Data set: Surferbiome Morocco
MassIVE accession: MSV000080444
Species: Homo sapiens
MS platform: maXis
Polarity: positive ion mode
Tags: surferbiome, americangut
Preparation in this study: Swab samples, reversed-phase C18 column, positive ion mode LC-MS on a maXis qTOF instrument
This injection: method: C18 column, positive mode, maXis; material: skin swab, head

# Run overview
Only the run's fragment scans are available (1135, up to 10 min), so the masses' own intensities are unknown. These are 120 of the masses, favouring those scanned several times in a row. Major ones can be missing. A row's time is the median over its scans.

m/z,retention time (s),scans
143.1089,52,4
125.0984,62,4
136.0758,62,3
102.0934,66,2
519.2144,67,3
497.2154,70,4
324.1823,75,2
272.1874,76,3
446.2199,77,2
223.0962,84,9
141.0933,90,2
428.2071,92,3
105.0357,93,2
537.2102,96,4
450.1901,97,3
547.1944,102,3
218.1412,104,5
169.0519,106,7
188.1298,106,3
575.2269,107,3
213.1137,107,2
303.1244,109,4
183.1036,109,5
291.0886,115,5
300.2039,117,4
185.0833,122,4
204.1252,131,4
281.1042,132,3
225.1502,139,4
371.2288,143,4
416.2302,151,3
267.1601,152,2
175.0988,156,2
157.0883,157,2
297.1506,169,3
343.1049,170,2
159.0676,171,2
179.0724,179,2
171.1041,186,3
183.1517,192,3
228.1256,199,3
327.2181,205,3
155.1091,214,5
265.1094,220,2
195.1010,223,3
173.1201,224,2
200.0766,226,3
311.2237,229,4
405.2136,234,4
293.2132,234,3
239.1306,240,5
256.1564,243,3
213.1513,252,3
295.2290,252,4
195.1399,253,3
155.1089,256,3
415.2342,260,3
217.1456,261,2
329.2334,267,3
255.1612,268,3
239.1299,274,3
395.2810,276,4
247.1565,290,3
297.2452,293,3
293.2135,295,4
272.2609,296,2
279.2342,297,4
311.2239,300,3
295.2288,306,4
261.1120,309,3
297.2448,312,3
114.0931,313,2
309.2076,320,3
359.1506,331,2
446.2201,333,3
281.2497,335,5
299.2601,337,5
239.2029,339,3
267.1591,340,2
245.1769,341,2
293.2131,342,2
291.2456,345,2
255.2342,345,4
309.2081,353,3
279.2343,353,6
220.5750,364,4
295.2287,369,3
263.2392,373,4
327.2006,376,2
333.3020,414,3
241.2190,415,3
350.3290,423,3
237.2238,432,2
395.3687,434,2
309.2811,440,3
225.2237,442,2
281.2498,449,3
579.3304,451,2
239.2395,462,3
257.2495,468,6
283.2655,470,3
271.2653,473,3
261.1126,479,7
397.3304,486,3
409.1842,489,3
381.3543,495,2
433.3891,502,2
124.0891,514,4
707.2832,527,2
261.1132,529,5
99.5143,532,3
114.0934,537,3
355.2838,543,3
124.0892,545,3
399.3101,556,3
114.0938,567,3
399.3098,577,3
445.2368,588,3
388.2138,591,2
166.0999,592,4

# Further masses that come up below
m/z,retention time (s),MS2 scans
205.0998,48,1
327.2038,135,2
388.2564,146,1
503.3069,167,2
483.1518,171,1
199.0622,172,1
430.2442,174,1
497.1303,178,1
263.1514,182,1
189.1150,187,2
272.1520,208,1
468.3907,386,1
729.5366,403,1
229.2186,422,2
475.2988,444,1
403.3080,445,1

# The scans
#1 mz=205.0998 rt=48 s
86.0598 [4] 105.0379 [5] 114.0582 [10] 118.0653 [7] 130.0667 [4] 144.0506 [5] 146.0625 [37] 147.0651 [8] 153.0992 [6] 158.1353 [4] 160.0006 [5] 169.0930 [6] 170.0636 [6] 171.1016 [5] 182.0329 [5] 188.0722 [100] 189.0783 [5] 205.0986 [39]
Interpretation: Tentatively Tryptophan, NC(Cc1c[nH]c2ccccc12)C(=O)O (C11H12N2O2, [M+H]+). This scan alone may not settle the call. Confidence 0.68.
Chance of each structure for C11H12N2O2 [M+H]+:
Tryptophan, NC(Cc1c[nH]c2ccccc12)C(=O)O 0.68
other 0.32
Fragment ions:
86.0598 C4H8NO+ (loss of C7H5NO)
118.0653 C8H8N+ (loss of C3H5NO2)
130.0667 C9H8N+ (loss of C2H5NO2)
146.0625 C9H8NO+ (loss of C2H5NO)
188.0722 C11H10NO2+ (loss of NH3)
205.0986 C11H13N2O2+ (precursor)

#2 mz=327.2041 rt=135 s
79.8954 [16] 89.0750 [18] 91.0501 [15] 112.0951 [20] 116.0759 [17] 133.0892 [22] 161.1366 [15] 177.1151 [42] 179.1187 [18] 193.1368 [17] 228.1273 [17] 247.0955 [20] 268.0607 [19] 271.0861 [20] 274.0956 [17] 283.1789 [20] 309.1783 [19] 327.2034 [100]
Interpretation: Tentatively heptaethylene glycol, OCCOCCOCCOCCOCCOCCOCCO (C14H30O8, [M+H]+). Much of the strong signal is not assigned to this ion.

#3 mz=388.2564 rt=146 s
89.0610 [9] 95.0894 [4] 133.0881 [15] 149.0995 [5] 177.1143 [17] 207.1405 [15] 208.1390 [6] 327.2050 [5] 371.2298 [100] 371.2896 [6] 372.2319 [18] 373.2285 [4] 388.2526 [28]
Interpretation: Likely Octaethylene glycol, OCCOCCOCCOCCOCCOCCOCCOCCO (C16H34O9, [M+NH4]+). Confidence 0.84. Likely class: Organooxygen compounds.
Chance of each structure for C16H34O9 [M+NH4]+:
Octaethylene glycol, OCCOCCOCCOCCOCCOCCOCCOCCO 0.84
other 0.16
Fragment ions:
89.0610 C4H9O2+ (*CCOCCO)
133.0881 C6H13O3+ (*CCOCCOCCO)
177.1143 C8H17O4+ (*CCOCCOCCOCCO)
207.1405 C13H19O2+
327.2050 C14H31O8+ (*OCCOCCOCCOCCOCCOCCOCCO)
371.2298 C16H35O9+ (loss of NH3)

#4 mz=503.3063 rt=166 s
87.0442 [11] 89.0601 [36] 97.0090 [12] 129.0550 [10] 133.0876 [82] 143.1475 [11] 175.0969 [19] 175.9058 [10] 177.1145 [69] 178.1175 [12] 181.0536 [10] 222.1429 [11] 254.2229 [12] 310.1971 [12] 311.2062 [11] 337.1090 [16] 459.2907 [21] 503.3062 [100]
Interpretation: Likely undecaethylene glycol, OCCOCCOCCOCCOCCOCCOCCOCCOCCOCCOCCO (C22H46O12, [M+H]+). Confidence 0.85. Likely class: Organooxygen compounds.
Chance of each structure for C22H46O12 [M+H]+:
undecaethylene glycol, OCCOCCOCCOCCOCCOCCOCCOCCOCCOCCOCCO 0.85
other 0.15
Fragment ions:
87.0442 C4H7O2+
89.0601 C4H9O2+ (*CCOCCO)
129.0550 C6H9O3+
133.0876 C6H13O3+ (*CCOCCOCCO)
175.0969 C8H15O4+
177.1145 C8H17O4+ (*CCOCCOCCOCCO)
311.2062 C14H31O7+ (*CCOCCOCCOCCOCCOCCOCCO)
503.3062 C22H47O12+ (precursor)

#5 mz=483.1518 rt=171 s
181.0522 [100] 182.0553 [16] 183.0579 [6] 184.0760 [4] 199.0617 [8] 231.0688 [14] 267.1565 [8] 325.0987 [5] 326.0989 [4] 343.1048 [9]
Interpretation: Tentatively 4-Hydroxy-2-methoxyphenol 1-O-(6-O-syringoyl)glucoside, COc1cc(O)ccc1OC1OC(COC(=O)c2cc(OC)c(O)c(OC)c2)C(O)C(O)C1O or a related isomer (C22H26O12, [M+H]+). Confidence 0.50. Likely class: Tannins.
Chance of each structure for C22H26O12 [M+H]+:
4-Hydroxy-2-methoxyphenol 1-O-(6-O-syringoyl)glucoside, COc1cc(O)ccc1OC1OC(COC(=O)c2cc(OC)c(O)c(OC)c2)C(O)C(O)C1O 0.20
COc1cc(OC2OC(COC(=O)c3cc(OC)c(O)c(OC)c3)C(O)C(O)C2O)ccc1O 0.11
other 0.69
Fragment ions:
181.0522 C9H9O4+
199.0617 C9H11O5+
231.0688 C13H11O4+
343.1048 C15H19O9+ (loss of C7H8O3)

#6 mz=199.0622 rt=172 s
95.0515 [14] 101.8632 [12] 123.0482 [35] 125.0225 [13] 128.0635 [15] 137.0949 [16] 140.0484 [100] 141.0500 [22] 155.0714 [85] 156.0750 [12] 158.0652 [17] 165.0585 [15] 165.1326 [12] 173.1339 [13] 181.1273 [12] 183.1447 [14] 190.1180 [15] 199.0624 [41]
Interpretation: Tentatively Syringic acid, COc1cc(C(=O)O)cc(OC)c1O (C9H10O5, [M+H]+).

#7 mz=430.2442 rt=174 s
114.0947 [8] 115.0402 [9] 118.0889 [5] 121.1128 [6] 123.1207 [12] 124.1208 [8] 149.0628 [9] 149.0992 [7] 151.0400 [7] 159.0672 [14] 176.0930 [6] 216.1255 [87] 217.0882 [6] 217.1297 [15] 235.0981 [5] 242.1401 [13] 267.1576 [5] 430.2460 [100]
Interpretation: Tentatively COC(=O)CCC(=O)OCCN1C(C)(C)CC(OC(=O)CCC(=O)OC)CC1(C)C (C21H35NO8, [M+H]+). This scan alone may not settle the call. Confidence 0.62.
Chance of each structure for C21H35NO8 [M+H]+:
COC(=O)CCC(=O)OCCN1C(C)(C)CC(OC(=O)CCC(=O)OC)CC1(C)C 0.62
other 0.38
Fragment ions:
115.0402 C5H7O3+
118.0889 C5H12NO2+
151.0400 C8H7O3+
159.0672 C7H11O4+
176.0930 C7H14NO4+
216.1255 C10H18NO4+
217.0882 C13H13O3+
235.0981 C13H15O4+
242.1401 C12H20NO4+ (loss of C9H16O4)
430.2460 C21H36NO8+ (precursor)

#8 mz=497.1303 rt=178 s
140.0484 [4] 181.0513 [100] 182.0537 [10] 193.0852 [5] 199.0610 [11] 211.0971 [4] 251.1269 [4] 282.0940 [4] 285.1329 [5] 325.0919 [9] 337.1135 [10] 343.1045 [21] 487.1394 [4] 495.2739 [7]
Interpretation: Tentatively COc1cc(C(=O)OCC2OC(Oc3cc(C(=O)O)ccc3O)C(O)C(O)C2O)cc(OC)c1O or a related isomer (C22H24O13, [M+H]+). Confidence 0.52. Likely class: Tannins. This scan alone may not settle the call.
Fragment ions:
181.0513 C9H9O4+
199.0610 C9H11O5+
211.0971 C11H15O4+
325.0919 C15H17O8+ (loss of C7H8O5)
343.1045 C15H19O9+ (loss of C7H6O4)

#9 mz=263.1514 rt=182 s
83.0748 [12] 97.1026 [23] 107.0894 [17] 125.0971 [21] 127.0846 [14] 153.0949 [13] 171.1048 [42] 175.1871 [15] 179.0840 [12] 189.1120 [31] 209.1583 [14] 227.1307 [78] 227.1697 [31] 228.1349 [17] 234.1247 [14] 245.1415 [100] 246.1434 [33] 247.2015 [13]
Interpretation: Probably MG 9:1;O2, C12H22O6, as [M+H]+. Much of the strong signal is not assigned to this ion.

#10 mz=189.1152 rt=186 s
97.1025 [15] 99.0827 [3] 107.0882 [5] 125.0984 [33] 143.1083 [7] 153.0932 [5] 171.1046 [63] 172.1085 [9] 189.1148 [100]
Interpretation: Tentatively Azelaic acid, O=C(O)CCCCCCCC(=O)O (C9H16O4, [M+H]+). Confidence 0.70. Likely class: Fatty Acyls.
Chance of each structure for C9H16O4 [M+H]+:
Azelaic acid, O=C(O)CCCCCCCC(=O)O 0.70
other 0.30
Fragment ions:
97.1025 C7H13+ (loss of C2H4O4)
99.0827 C6H11O+ (loss of C3H6O3)
125.0984 C8H13O+ (loss of CH2O2 + H2O)
143.1083 C8H15O2+ (loss of CH2O2)
153.0932 C9H13O2+ (loss of 2 H2O)
171.1046 C9H15O3+ (loss of H2O)
189.1148 C9H17O4+ (precursor)

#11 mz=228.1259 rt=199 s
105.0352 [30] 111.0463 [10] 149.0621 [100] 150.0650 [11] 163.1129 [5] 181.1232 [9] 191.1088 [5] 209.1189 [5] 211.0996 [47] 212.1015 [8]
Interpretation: Likely 2-(2-Hydroxyethoxy)ethyl benzoate, O=C(OCCOCCO)c1ccccc1 (C11H14O4, [M+NH4]+). Confidence 0.73. Likely class: Benzene and substituted derivatives.
Chance of each structure for C11H14O4 [M+NH4]+:
2-(2-Hydroxyethoxy)ethyl benzoate, O=C(OCCOCCO)c1ccccc1 0.73
other 0.27
Fragment ions:
105.0352 C7H5O+ benzoyl
111.0463 C6H7O2+ (loss of C5H11NO2)
149.0621 C9H9O2+ (*CCOC(=O)c1ccccc1)
211.0996 C11H15O4+ (loss of NH3)

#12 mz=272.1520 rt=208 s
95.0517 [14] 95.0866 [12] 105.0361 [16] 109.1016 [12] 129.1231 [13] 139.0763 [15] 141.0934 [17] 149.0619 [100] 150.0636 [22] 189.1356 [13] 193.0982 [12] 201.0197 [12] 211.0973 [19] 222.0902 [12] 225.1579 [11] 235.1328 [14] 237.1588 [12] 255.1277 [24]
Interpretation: Tentatively 2-[2-(2-hydroxyethoxy)ethoxy]ethyl benzoate, O=C(OCCOCCOCCO)c1ccccc1 (C13H18O5, [M+NH4]+). Confidence 0.68. Likely class: Benzene and substituted derivatives. This scan alone may not settle the call.
Chance of each structure for C13H18O5 [M+NH4]+:
2-[2-(2-hydroxyethoxy)ethoxy]ethyl benzoate, O=C(OCCOCCOCCO)c1ccccc1 0.68
other 0.32
Fragment ions:
95.0517 C6H7O+ (loss of C7H15NO4)
95.0866 C7H11+ (loss of C6H11NO5)
109.1016 C8H13+ (loss of C5H9NO5)
139.0763 C8H11O2+ (loss of C5H11NO3)
141.0934 C8H13O2+ (loss of C5H9NO3)
149.0619 C9H9O2+
211.0973 C11H15O4+ (loss of C2H7NO)
255.1277 C13H19O5+ (loss of NH3)

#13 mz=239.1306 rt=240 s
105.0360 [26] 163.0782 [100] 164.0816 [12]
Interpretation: Likely formula C13H18O4 ([M+H]+, ion C13H19O4+). Confidence 1.00. Likely class: Benzene and substituted derivatives.
Fragment ions:
105.0360 C7H5O+ (loss of C6H14O3)
163.0782 C10H11O2+ (loss of C3H8O2)

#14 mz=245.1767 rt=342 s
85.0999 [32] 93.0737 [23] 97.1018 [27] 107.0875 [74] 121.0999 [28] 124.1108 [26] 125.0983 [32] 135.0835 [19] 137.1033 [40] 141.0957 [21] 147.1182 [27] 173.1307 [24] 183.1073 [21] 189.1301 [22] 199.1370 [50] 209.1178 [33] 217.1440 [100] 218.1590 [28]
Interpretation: Tentatively Diethyl azelate, CCOC(=O)CCCCCCCC(=O)OCC (C13H24O4, [M+H]+).

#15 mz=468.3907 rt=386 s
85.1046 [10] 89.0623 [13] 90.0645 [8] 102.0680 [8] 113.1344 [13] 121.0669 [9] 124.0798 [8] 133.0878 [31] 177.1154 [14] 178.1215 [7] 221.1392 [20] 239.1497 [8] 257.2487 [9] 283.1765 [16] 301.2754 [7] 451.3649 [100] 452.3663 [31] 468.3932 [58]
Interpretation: Tentatively Hexaethylene glycol monododecyl ether, CCCCCCCCCCCCOCCOCCOCCOCCOCCOCCO or a related isomer (C24H50O7, [M+NH4]+). Confidence 0.65. Likely class: Organooxygen compounds.
Fragment ions:
113.1344 C8H17+
121.0669 C8H9O+
177.1154 C8H17O4+
239.1497 C10H23O6+
257.2487 C16H33O2+
283.1765 C12H27O7+ (loss of C12H27N)
451.3649 C24H51O7+ (loss of NH3)
468.3932 C24H54NO7+ (precursor)

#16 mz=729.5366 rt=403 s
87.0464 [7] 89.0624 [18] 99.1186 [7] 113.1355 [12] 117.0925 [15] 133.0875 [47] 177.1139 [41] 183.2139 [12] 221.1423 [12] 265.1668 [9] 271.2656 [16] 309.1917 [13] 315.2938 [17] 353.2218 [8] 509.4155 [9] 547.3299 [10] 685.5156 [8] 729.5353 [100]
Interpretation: Tentatively CCCCCCCCCCCCCOCCOCCOCCOCCOCCOCCOCCOCCOCCOCCOCCOCCO or a related isomer (C37H76O13, [M+H]+). Confidence 0.50. Likely class: Organooxygen compounds.
Chance of each structure for C37H76O13 [M+H]+:
CCCCCCCCCCCCCOCCOCCOCCOCCOCCOCCOCCOCCOCCOCCOCCOCCO 0.36
CC(C)CCCCCCCCCCOCCOCCOCCOCCOCCOCCOCCOCCOCCOCCOCCOCCO 0.06
CCCCCCC(CCCCC)COCCOCCOCCOCCOCCOCCOCCOCCOCCOCCOCCOCCO 0.05
CCCCCCCC(CCCCC)OCCOCCOCCOCCOCCOCCOCCOCCOCCOCCOCCOCCO 0.04
other 0.49
Fragment ions:
87.0464 C4H7O2+
99.1186 C7H15+
117.0925 C6H13O2+
133.0875 C6H13O3+
177.1139 C8H17O4+
183.2139 C13H27+
221.1423 C10H21O5+
265.1668 C12H25O6+
271.2656 C17H35O2+
309.1917 C14H29O7+
315.2938 C19H39O3+
353.2218 C16H33O8+
685.5156 C35H73O12+ (loss of C2H4O)
729.5353 C37H77O13+ (precursor)

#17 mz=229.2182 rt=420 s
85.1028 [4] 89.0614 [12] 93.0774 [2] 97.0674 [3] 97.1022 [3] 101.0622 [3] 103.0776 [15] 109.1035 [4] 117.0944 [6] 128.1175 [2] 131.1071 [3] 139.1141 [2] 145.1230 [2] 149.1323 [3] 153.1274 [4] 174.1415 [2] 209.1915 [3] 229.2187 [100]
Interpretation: Probably FA 14:0, C14H28O2, as [M+H]+. Confidence 0.74.
Fragment ions:
85.1028 C6H13+ (loss of C8H16O2)
97.1022 C7H13+ (loss of C7H16O2)
101.0622 C5H9O2+ (loss of C9H20)
103.0776 C5H11O2+ (loss of C9H18)
109.1035 C8H13+
131.1071 C7H15O2+ (loss of C7H14)
145.1230 C8H17O2+ (loss of C6H12)
149.1323 C11H17+
229.2187 C14H29O2+ (precursor)

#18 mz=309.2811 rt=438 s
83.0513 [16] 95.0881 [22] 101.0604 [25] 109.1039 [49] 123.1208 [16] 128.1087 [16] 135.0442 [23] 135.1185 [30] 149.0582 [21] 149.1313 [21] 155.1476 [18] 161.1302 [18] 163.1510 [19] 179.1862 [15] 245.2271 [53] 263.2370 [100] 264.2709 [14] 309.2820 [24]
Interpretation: Probably FA 18:2 ethyl ester, C20H36O2, as [M+H]+.

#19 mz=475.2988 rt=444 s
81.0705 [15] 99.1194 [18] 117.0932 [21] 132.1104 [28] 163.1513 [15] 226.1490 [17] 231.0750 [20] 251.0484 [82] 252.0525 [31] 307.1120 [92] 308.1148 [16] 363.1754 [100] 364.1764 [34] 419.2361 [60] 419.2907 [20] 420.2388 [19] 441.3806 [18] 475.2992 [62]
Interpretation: Tentatively bis(2,4-ditert-butylphenyl) hydrogen phosphate, CC(C)(C)c1ccc(OP(=O)(O)Oc2ccc(C(C)(C)C)cc2C(C)(C)C)c(C(C)(C)C)c1 (C28H43O4P, [M+H]+). This scan alone may not settle the call. Confidence 0.52.
Chance of each structure for C28H43O4P [M+H]+:
bis(2,4-ditert-butylphenyl) hydrogen phosphate, CC(C)(C)c1ccc(OP(=O)(O)Oc2ccc(C(C)(C)C)cc2C(C)(C)C)c(C(C)(C)C)c1 0.52
bis(3,5-ditert-butylphenyl) hydrogen phosphate, CC(C)(C)c1cc(OP(=O)(O)Oc2cc(C(C)(C)C)cc(C(C)(C)C)c2)cc(C(C)(C)C)c1 0.03
other 0.45
Fragment ions:
81.0705 C6H9+
99.1194 C7H15+
251.0484 C12H12O4P+
307.1120 C16H20O4P+ (loss of C12H24)
363.1754 C20H28O4P+ (loss of C8H16)
419.2361 C24H36O4P+ (loss of C4H8)
475.2992 C28H44O4P+ (precursor)

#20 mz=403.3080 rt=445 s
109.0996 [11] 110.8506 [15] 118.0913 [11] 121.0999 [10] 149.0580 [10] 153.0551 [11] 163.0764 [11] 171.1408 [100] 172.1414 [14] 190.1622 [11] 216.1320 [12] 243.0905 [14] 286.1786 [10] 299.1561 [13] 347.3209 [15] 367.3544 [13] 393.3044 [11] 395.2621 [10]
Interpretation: Tentatively Triethylene glycol bis(2-ethylhexanoate), CCCCC(CC)C(=O)OCCOCCOCCOC(=O)C(CC)CCCC or a related isomer (C22H42O6, [M+H]+). Much of the strong signal is not assigned to this ion.

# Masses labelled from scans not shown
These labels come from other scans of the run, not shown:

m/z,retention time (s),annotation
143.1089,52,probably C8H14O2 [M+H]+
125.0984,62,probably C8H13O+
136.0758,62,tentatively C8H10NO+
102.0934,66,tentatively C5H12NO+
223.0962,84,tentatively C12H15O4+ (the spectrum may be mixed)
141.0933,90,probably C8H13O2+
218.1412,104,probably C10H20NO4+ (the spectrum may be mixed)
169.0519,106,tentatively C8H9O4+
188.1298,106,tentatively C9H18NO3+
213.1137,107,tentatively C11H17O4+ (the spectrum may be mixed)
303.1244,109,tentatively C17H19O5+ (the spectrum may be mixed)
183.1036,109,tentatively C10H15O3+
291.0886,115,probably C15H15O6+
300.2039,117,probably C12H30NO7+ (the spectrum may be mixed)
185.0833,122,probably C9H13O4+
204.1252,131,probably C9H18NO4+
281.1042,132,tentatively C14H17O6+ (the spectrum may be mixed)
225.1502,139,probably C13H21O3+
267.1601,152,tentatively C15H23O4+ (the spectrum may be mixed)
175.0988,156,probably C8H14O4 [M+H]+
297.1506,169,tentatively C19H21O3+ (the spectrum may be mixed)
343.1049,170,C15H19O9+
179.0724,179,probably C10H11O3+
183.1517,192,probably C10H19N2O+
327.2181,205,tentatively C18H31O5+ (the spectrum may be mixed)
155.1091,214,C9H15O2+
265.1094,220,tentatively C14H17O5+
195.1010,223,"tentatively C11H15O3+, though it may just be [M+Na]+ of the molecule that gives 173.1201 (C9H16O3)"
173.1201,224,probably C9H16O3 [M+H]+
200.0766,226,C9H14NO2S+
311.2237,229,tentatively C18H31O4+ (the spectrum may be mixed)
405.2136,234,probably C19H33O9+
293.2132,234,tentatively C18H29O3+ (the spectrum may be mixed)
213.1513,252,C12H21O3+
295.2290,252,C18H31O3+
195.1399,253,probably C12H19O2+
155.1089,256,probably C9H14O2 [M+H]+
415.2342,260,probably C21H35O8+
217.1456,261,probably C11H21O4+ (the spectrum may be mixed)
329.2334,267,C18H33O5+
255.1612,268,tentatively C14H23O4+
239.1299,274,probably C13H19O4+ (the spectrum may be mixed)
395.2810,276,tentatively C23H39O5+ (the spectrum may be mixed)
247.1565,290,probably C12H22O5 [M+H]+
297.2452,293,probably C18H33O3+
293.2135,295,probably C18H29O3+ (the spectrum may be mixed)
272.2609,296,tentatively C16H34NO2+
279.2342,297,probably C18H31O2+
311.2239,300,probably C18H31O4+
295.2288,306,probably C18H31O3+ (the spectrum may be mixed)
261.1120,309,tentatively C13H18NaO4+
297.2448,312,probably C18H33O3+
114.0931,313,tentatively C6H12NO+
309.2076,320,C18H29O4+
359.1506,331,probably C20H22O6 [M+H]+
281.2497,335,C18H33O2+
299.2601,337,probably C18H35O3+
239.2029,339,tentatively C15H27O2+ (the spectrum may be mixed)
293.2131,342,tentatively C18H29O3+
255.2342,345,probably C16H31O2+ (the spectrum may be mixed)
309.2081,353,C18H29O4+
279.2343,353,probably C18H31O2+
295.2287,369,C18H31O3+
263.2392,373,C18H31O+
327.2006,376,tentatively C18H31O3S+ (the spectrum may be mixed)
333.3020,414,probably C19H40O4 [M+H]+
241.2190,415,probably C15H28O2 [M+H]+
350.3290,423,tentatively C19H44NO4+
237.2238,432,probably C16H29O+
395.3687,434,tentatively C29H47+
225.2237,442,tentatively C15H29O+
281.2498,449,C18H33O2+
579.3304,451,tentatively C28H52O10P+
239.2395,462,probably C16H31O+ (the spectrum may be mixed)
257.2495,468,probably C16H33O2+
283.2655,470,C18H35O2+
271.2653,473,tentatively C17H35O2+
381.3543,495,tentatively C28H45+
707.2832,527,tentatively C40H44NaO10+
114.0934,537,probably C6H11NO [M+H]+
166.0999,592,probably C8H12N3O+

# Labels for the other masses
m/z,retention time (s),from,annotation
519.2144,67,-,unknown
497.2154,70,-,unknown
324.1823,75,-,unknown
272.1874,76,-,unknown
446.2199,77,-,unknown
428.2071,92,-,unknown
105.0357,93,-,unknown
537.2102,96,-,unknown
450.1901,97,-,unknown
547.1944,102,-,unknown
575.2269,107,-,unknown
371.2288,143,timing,"probably [M+H]+ of the molecule that gives 388.2564 (likely Octaethylene glycol), usually a lab contaminant"
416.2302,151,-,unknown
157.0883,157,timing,probably [M+H-H2O]+ of the molecule that gives 175.0988 (C8H14O4)
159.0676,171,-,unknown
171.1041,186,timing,probably [M+H-H2O]+ of the molecule that gives 189.1150 (tentatively Azelaic acid)
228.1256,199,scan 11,"likely 2-(2-Hydroxyethoxy)ethyl benzoate, C11H14O4 [M+NH4]+, usually a lab contaminant"
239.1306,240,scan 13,probably C13H18O4 [M+H]+
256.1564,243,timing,probably [M+NH4]+ of the molecule that gives 239.1306 (C13H18O4)
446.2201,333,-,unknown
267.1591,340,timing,"probably [M+Na]+ of the molecule that gives 245.1769 (tentatively Diethyl azelate), usually a lab contaminant"
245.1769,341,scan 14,"tentatively Diethyl azelate, C13H24O4 [M+H]+, usually a lab contaminant"
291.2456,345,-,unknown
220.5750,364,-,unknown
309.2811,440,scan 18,"likely FA 18:2 ethyl ester, C20H36O2 [M+H]+"
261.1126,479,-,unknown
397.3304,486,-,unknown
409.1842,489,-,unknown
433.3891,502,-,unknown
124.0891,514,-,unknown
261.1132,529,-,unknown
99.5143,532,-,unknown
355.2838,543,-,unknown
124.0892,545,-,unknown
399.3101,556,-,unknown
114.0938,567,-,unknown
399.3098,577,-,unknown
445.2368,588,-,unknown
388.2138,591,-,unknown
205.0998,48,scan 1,"tentatively Tryptophan, C11H12N2O2 [M+H]+"
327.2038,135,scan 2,"tentatively heptaethylene glycol, C14H30O8 [M+H]+ (the spectrum may be mixed), usually a lab contaminant"
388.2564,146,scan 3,"likely Octaethylene glycol, C16H34O9 [M+NH4]+, usually a lab contaminant"
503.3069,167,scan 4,"likely undecaethylene glycol, C22H46O12 [M+H]+, usually a lab contaminant"
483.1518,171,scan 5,"tentatively 4-Hydroxy-2-methoxyphenol 1-O-(6-O-syringoyl)glucoside or an isomer, C22H26O12 [M+H]+"
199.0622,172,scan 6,"tentatively Syringic acid, C9H10O5 [M+H]+"
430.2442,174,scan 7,"tentatively COC(=O)CCC(=O)OCCN1C(C)(C)CC(OC(=O)CCC(=O)OC)CC1(C)C, C21H35NO8 [M+H]+, usually a lab contaminant"
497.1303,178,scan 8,"tentatively COc1cc(C(=O)OCC2OC(Oc3cc(C(=O)O)ccc3O)C(O)C(O)C2O)cc(OC)c1O or an isomer, C22H24O13 [M+H]+"
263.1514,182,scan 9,"likely MG 9:1;O2, C12H22O6 [M+H]+ (the spectrum may be mixed)"
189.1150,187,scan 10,"tentatively Azelaic acid, C9H16O4 [M+H]+"
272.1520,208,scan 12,"tentatively 2-[2-(2-hydroxyethoxy)ethoxy]ethyl benzoate, C13H18O5 [M+NH4]+, usually a lab contaminant"
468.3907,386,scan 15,"tentatively Hexaethylene glycol monododecyl ether or an isomer, C24H50O7 [M+NH4]+, usually a lab contaminant"
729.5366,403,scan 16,"tentatively CCCCCCCCCCCCCOCCOCCOCCOCCOCCOCCOCCOCCOCCOCCOCCOCCO or an isomer, C37H76O13 [M+H]+, usually a lab contaminant"
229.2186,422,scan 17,"likely FA 14:0, C14H28O2 [M+H]+"
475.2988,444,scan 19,"tentatively bis(2,4-ditert-butylphenyl) hydrogen phosphate, C28H43O4P [M+H]+, usually a lab contaminant"
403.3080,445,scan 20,"tentatively Triethylene glycol bis(2-ethylhexanoate) or an isomer, C22H42O6 [M+H]+ (the spectrum may be mixed), usually a lab contaminant"

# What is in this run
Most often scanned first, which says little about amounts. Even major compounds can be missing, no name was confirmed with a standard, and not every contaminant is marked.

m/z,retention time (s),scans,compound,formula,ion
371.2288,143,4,"likely Octaethylene glycol, usually a lab contaminant",C16H34O9,probably [M+H]+
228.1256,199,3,"likely 2-(2-Hydroxyethoxy)ethyl benzoate, usually a lab contaminant",C11H14O4,[M+NH4]+
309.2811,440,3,likely FA 18:2 ethyl ester,C20H36O2,[M+H]+
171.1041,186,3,tentatively Azelaic acid,C9H16O4,probably [M+H-H2O]+
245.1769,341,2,"tentatively Diethyl azelate, usually a lab contaminant",C13H24O4,[M+H]+
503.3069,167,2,"likely undecaethylene glycol, usually a lab contaminant",C22H46O12,[M+H]+
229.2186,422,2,likely FA 14:0,C14H28O2,[M+H]+
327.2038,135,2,"tentatively heptaethylene glycol (the spectrum may be mixed), usually a lab contaminant",C14H30O8,[M+H]+
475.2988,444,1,"tentatively bis(2,4-ditert-butylphenyl) hydrogen phosphate, usually a lab contaminant",C28H43O4P,[M+H]+
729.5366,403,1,"tentatively CCCCCCCCCCCCCOCCOCCOCCOCCOCCOCCOCCOCCOCCOCCOCCOCCO or an isomer, usually a lab contaminant",C37H76O13,[M+H]+
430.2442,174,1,"tentatively COC(=O)CCC(=O)OCCN1C(C)(C)CC(OC(=O)CCC(=O)OC)CC1(C)C, usually a lab contaminant",C21H35NO8,[M+H]+
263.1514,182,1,likely MG 9:1;O2 (the spectrum may be mixed),C12H22O6,[M+H]+
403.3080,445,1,"tentatively Triethylene glycol bis(2-ethylhexanoate) or an isomer (the spectrum may be mixed), usually a lab contaminant",C22H42O6,[M+H]+
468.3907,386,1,"tentatively Hexaethylene glycol monododecyl ether or an isomer, usually a lab contaminant",C24H50O7,[M+NH4]+
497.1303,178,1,tentatively COc1cc(C(=O)OCC2OC(Oc3cc(C(=O)O)ccc3O)C(O)C(O)C2O)cc(OC)c1O or an isomer,C22H24O13,[M+H]+
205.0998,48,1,tentatively Tryptophan,C11H12N2O2,[M+H]+
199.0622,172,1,tentatively Syringic acid,C9H10O5,[M+H]+
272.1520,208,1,"tentatively 2-[2-(2-hydroxyethoxy)ethoxy]ethyl benzoate, usually a lab contaminant",C13H18O5,[M+NH4]+
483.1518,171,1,tentatively 4-Hydroxy-2-methoxyphenol 1-O-(6-O-syringoyl)glucoside or an isomer,C22H26O12,[M+H]+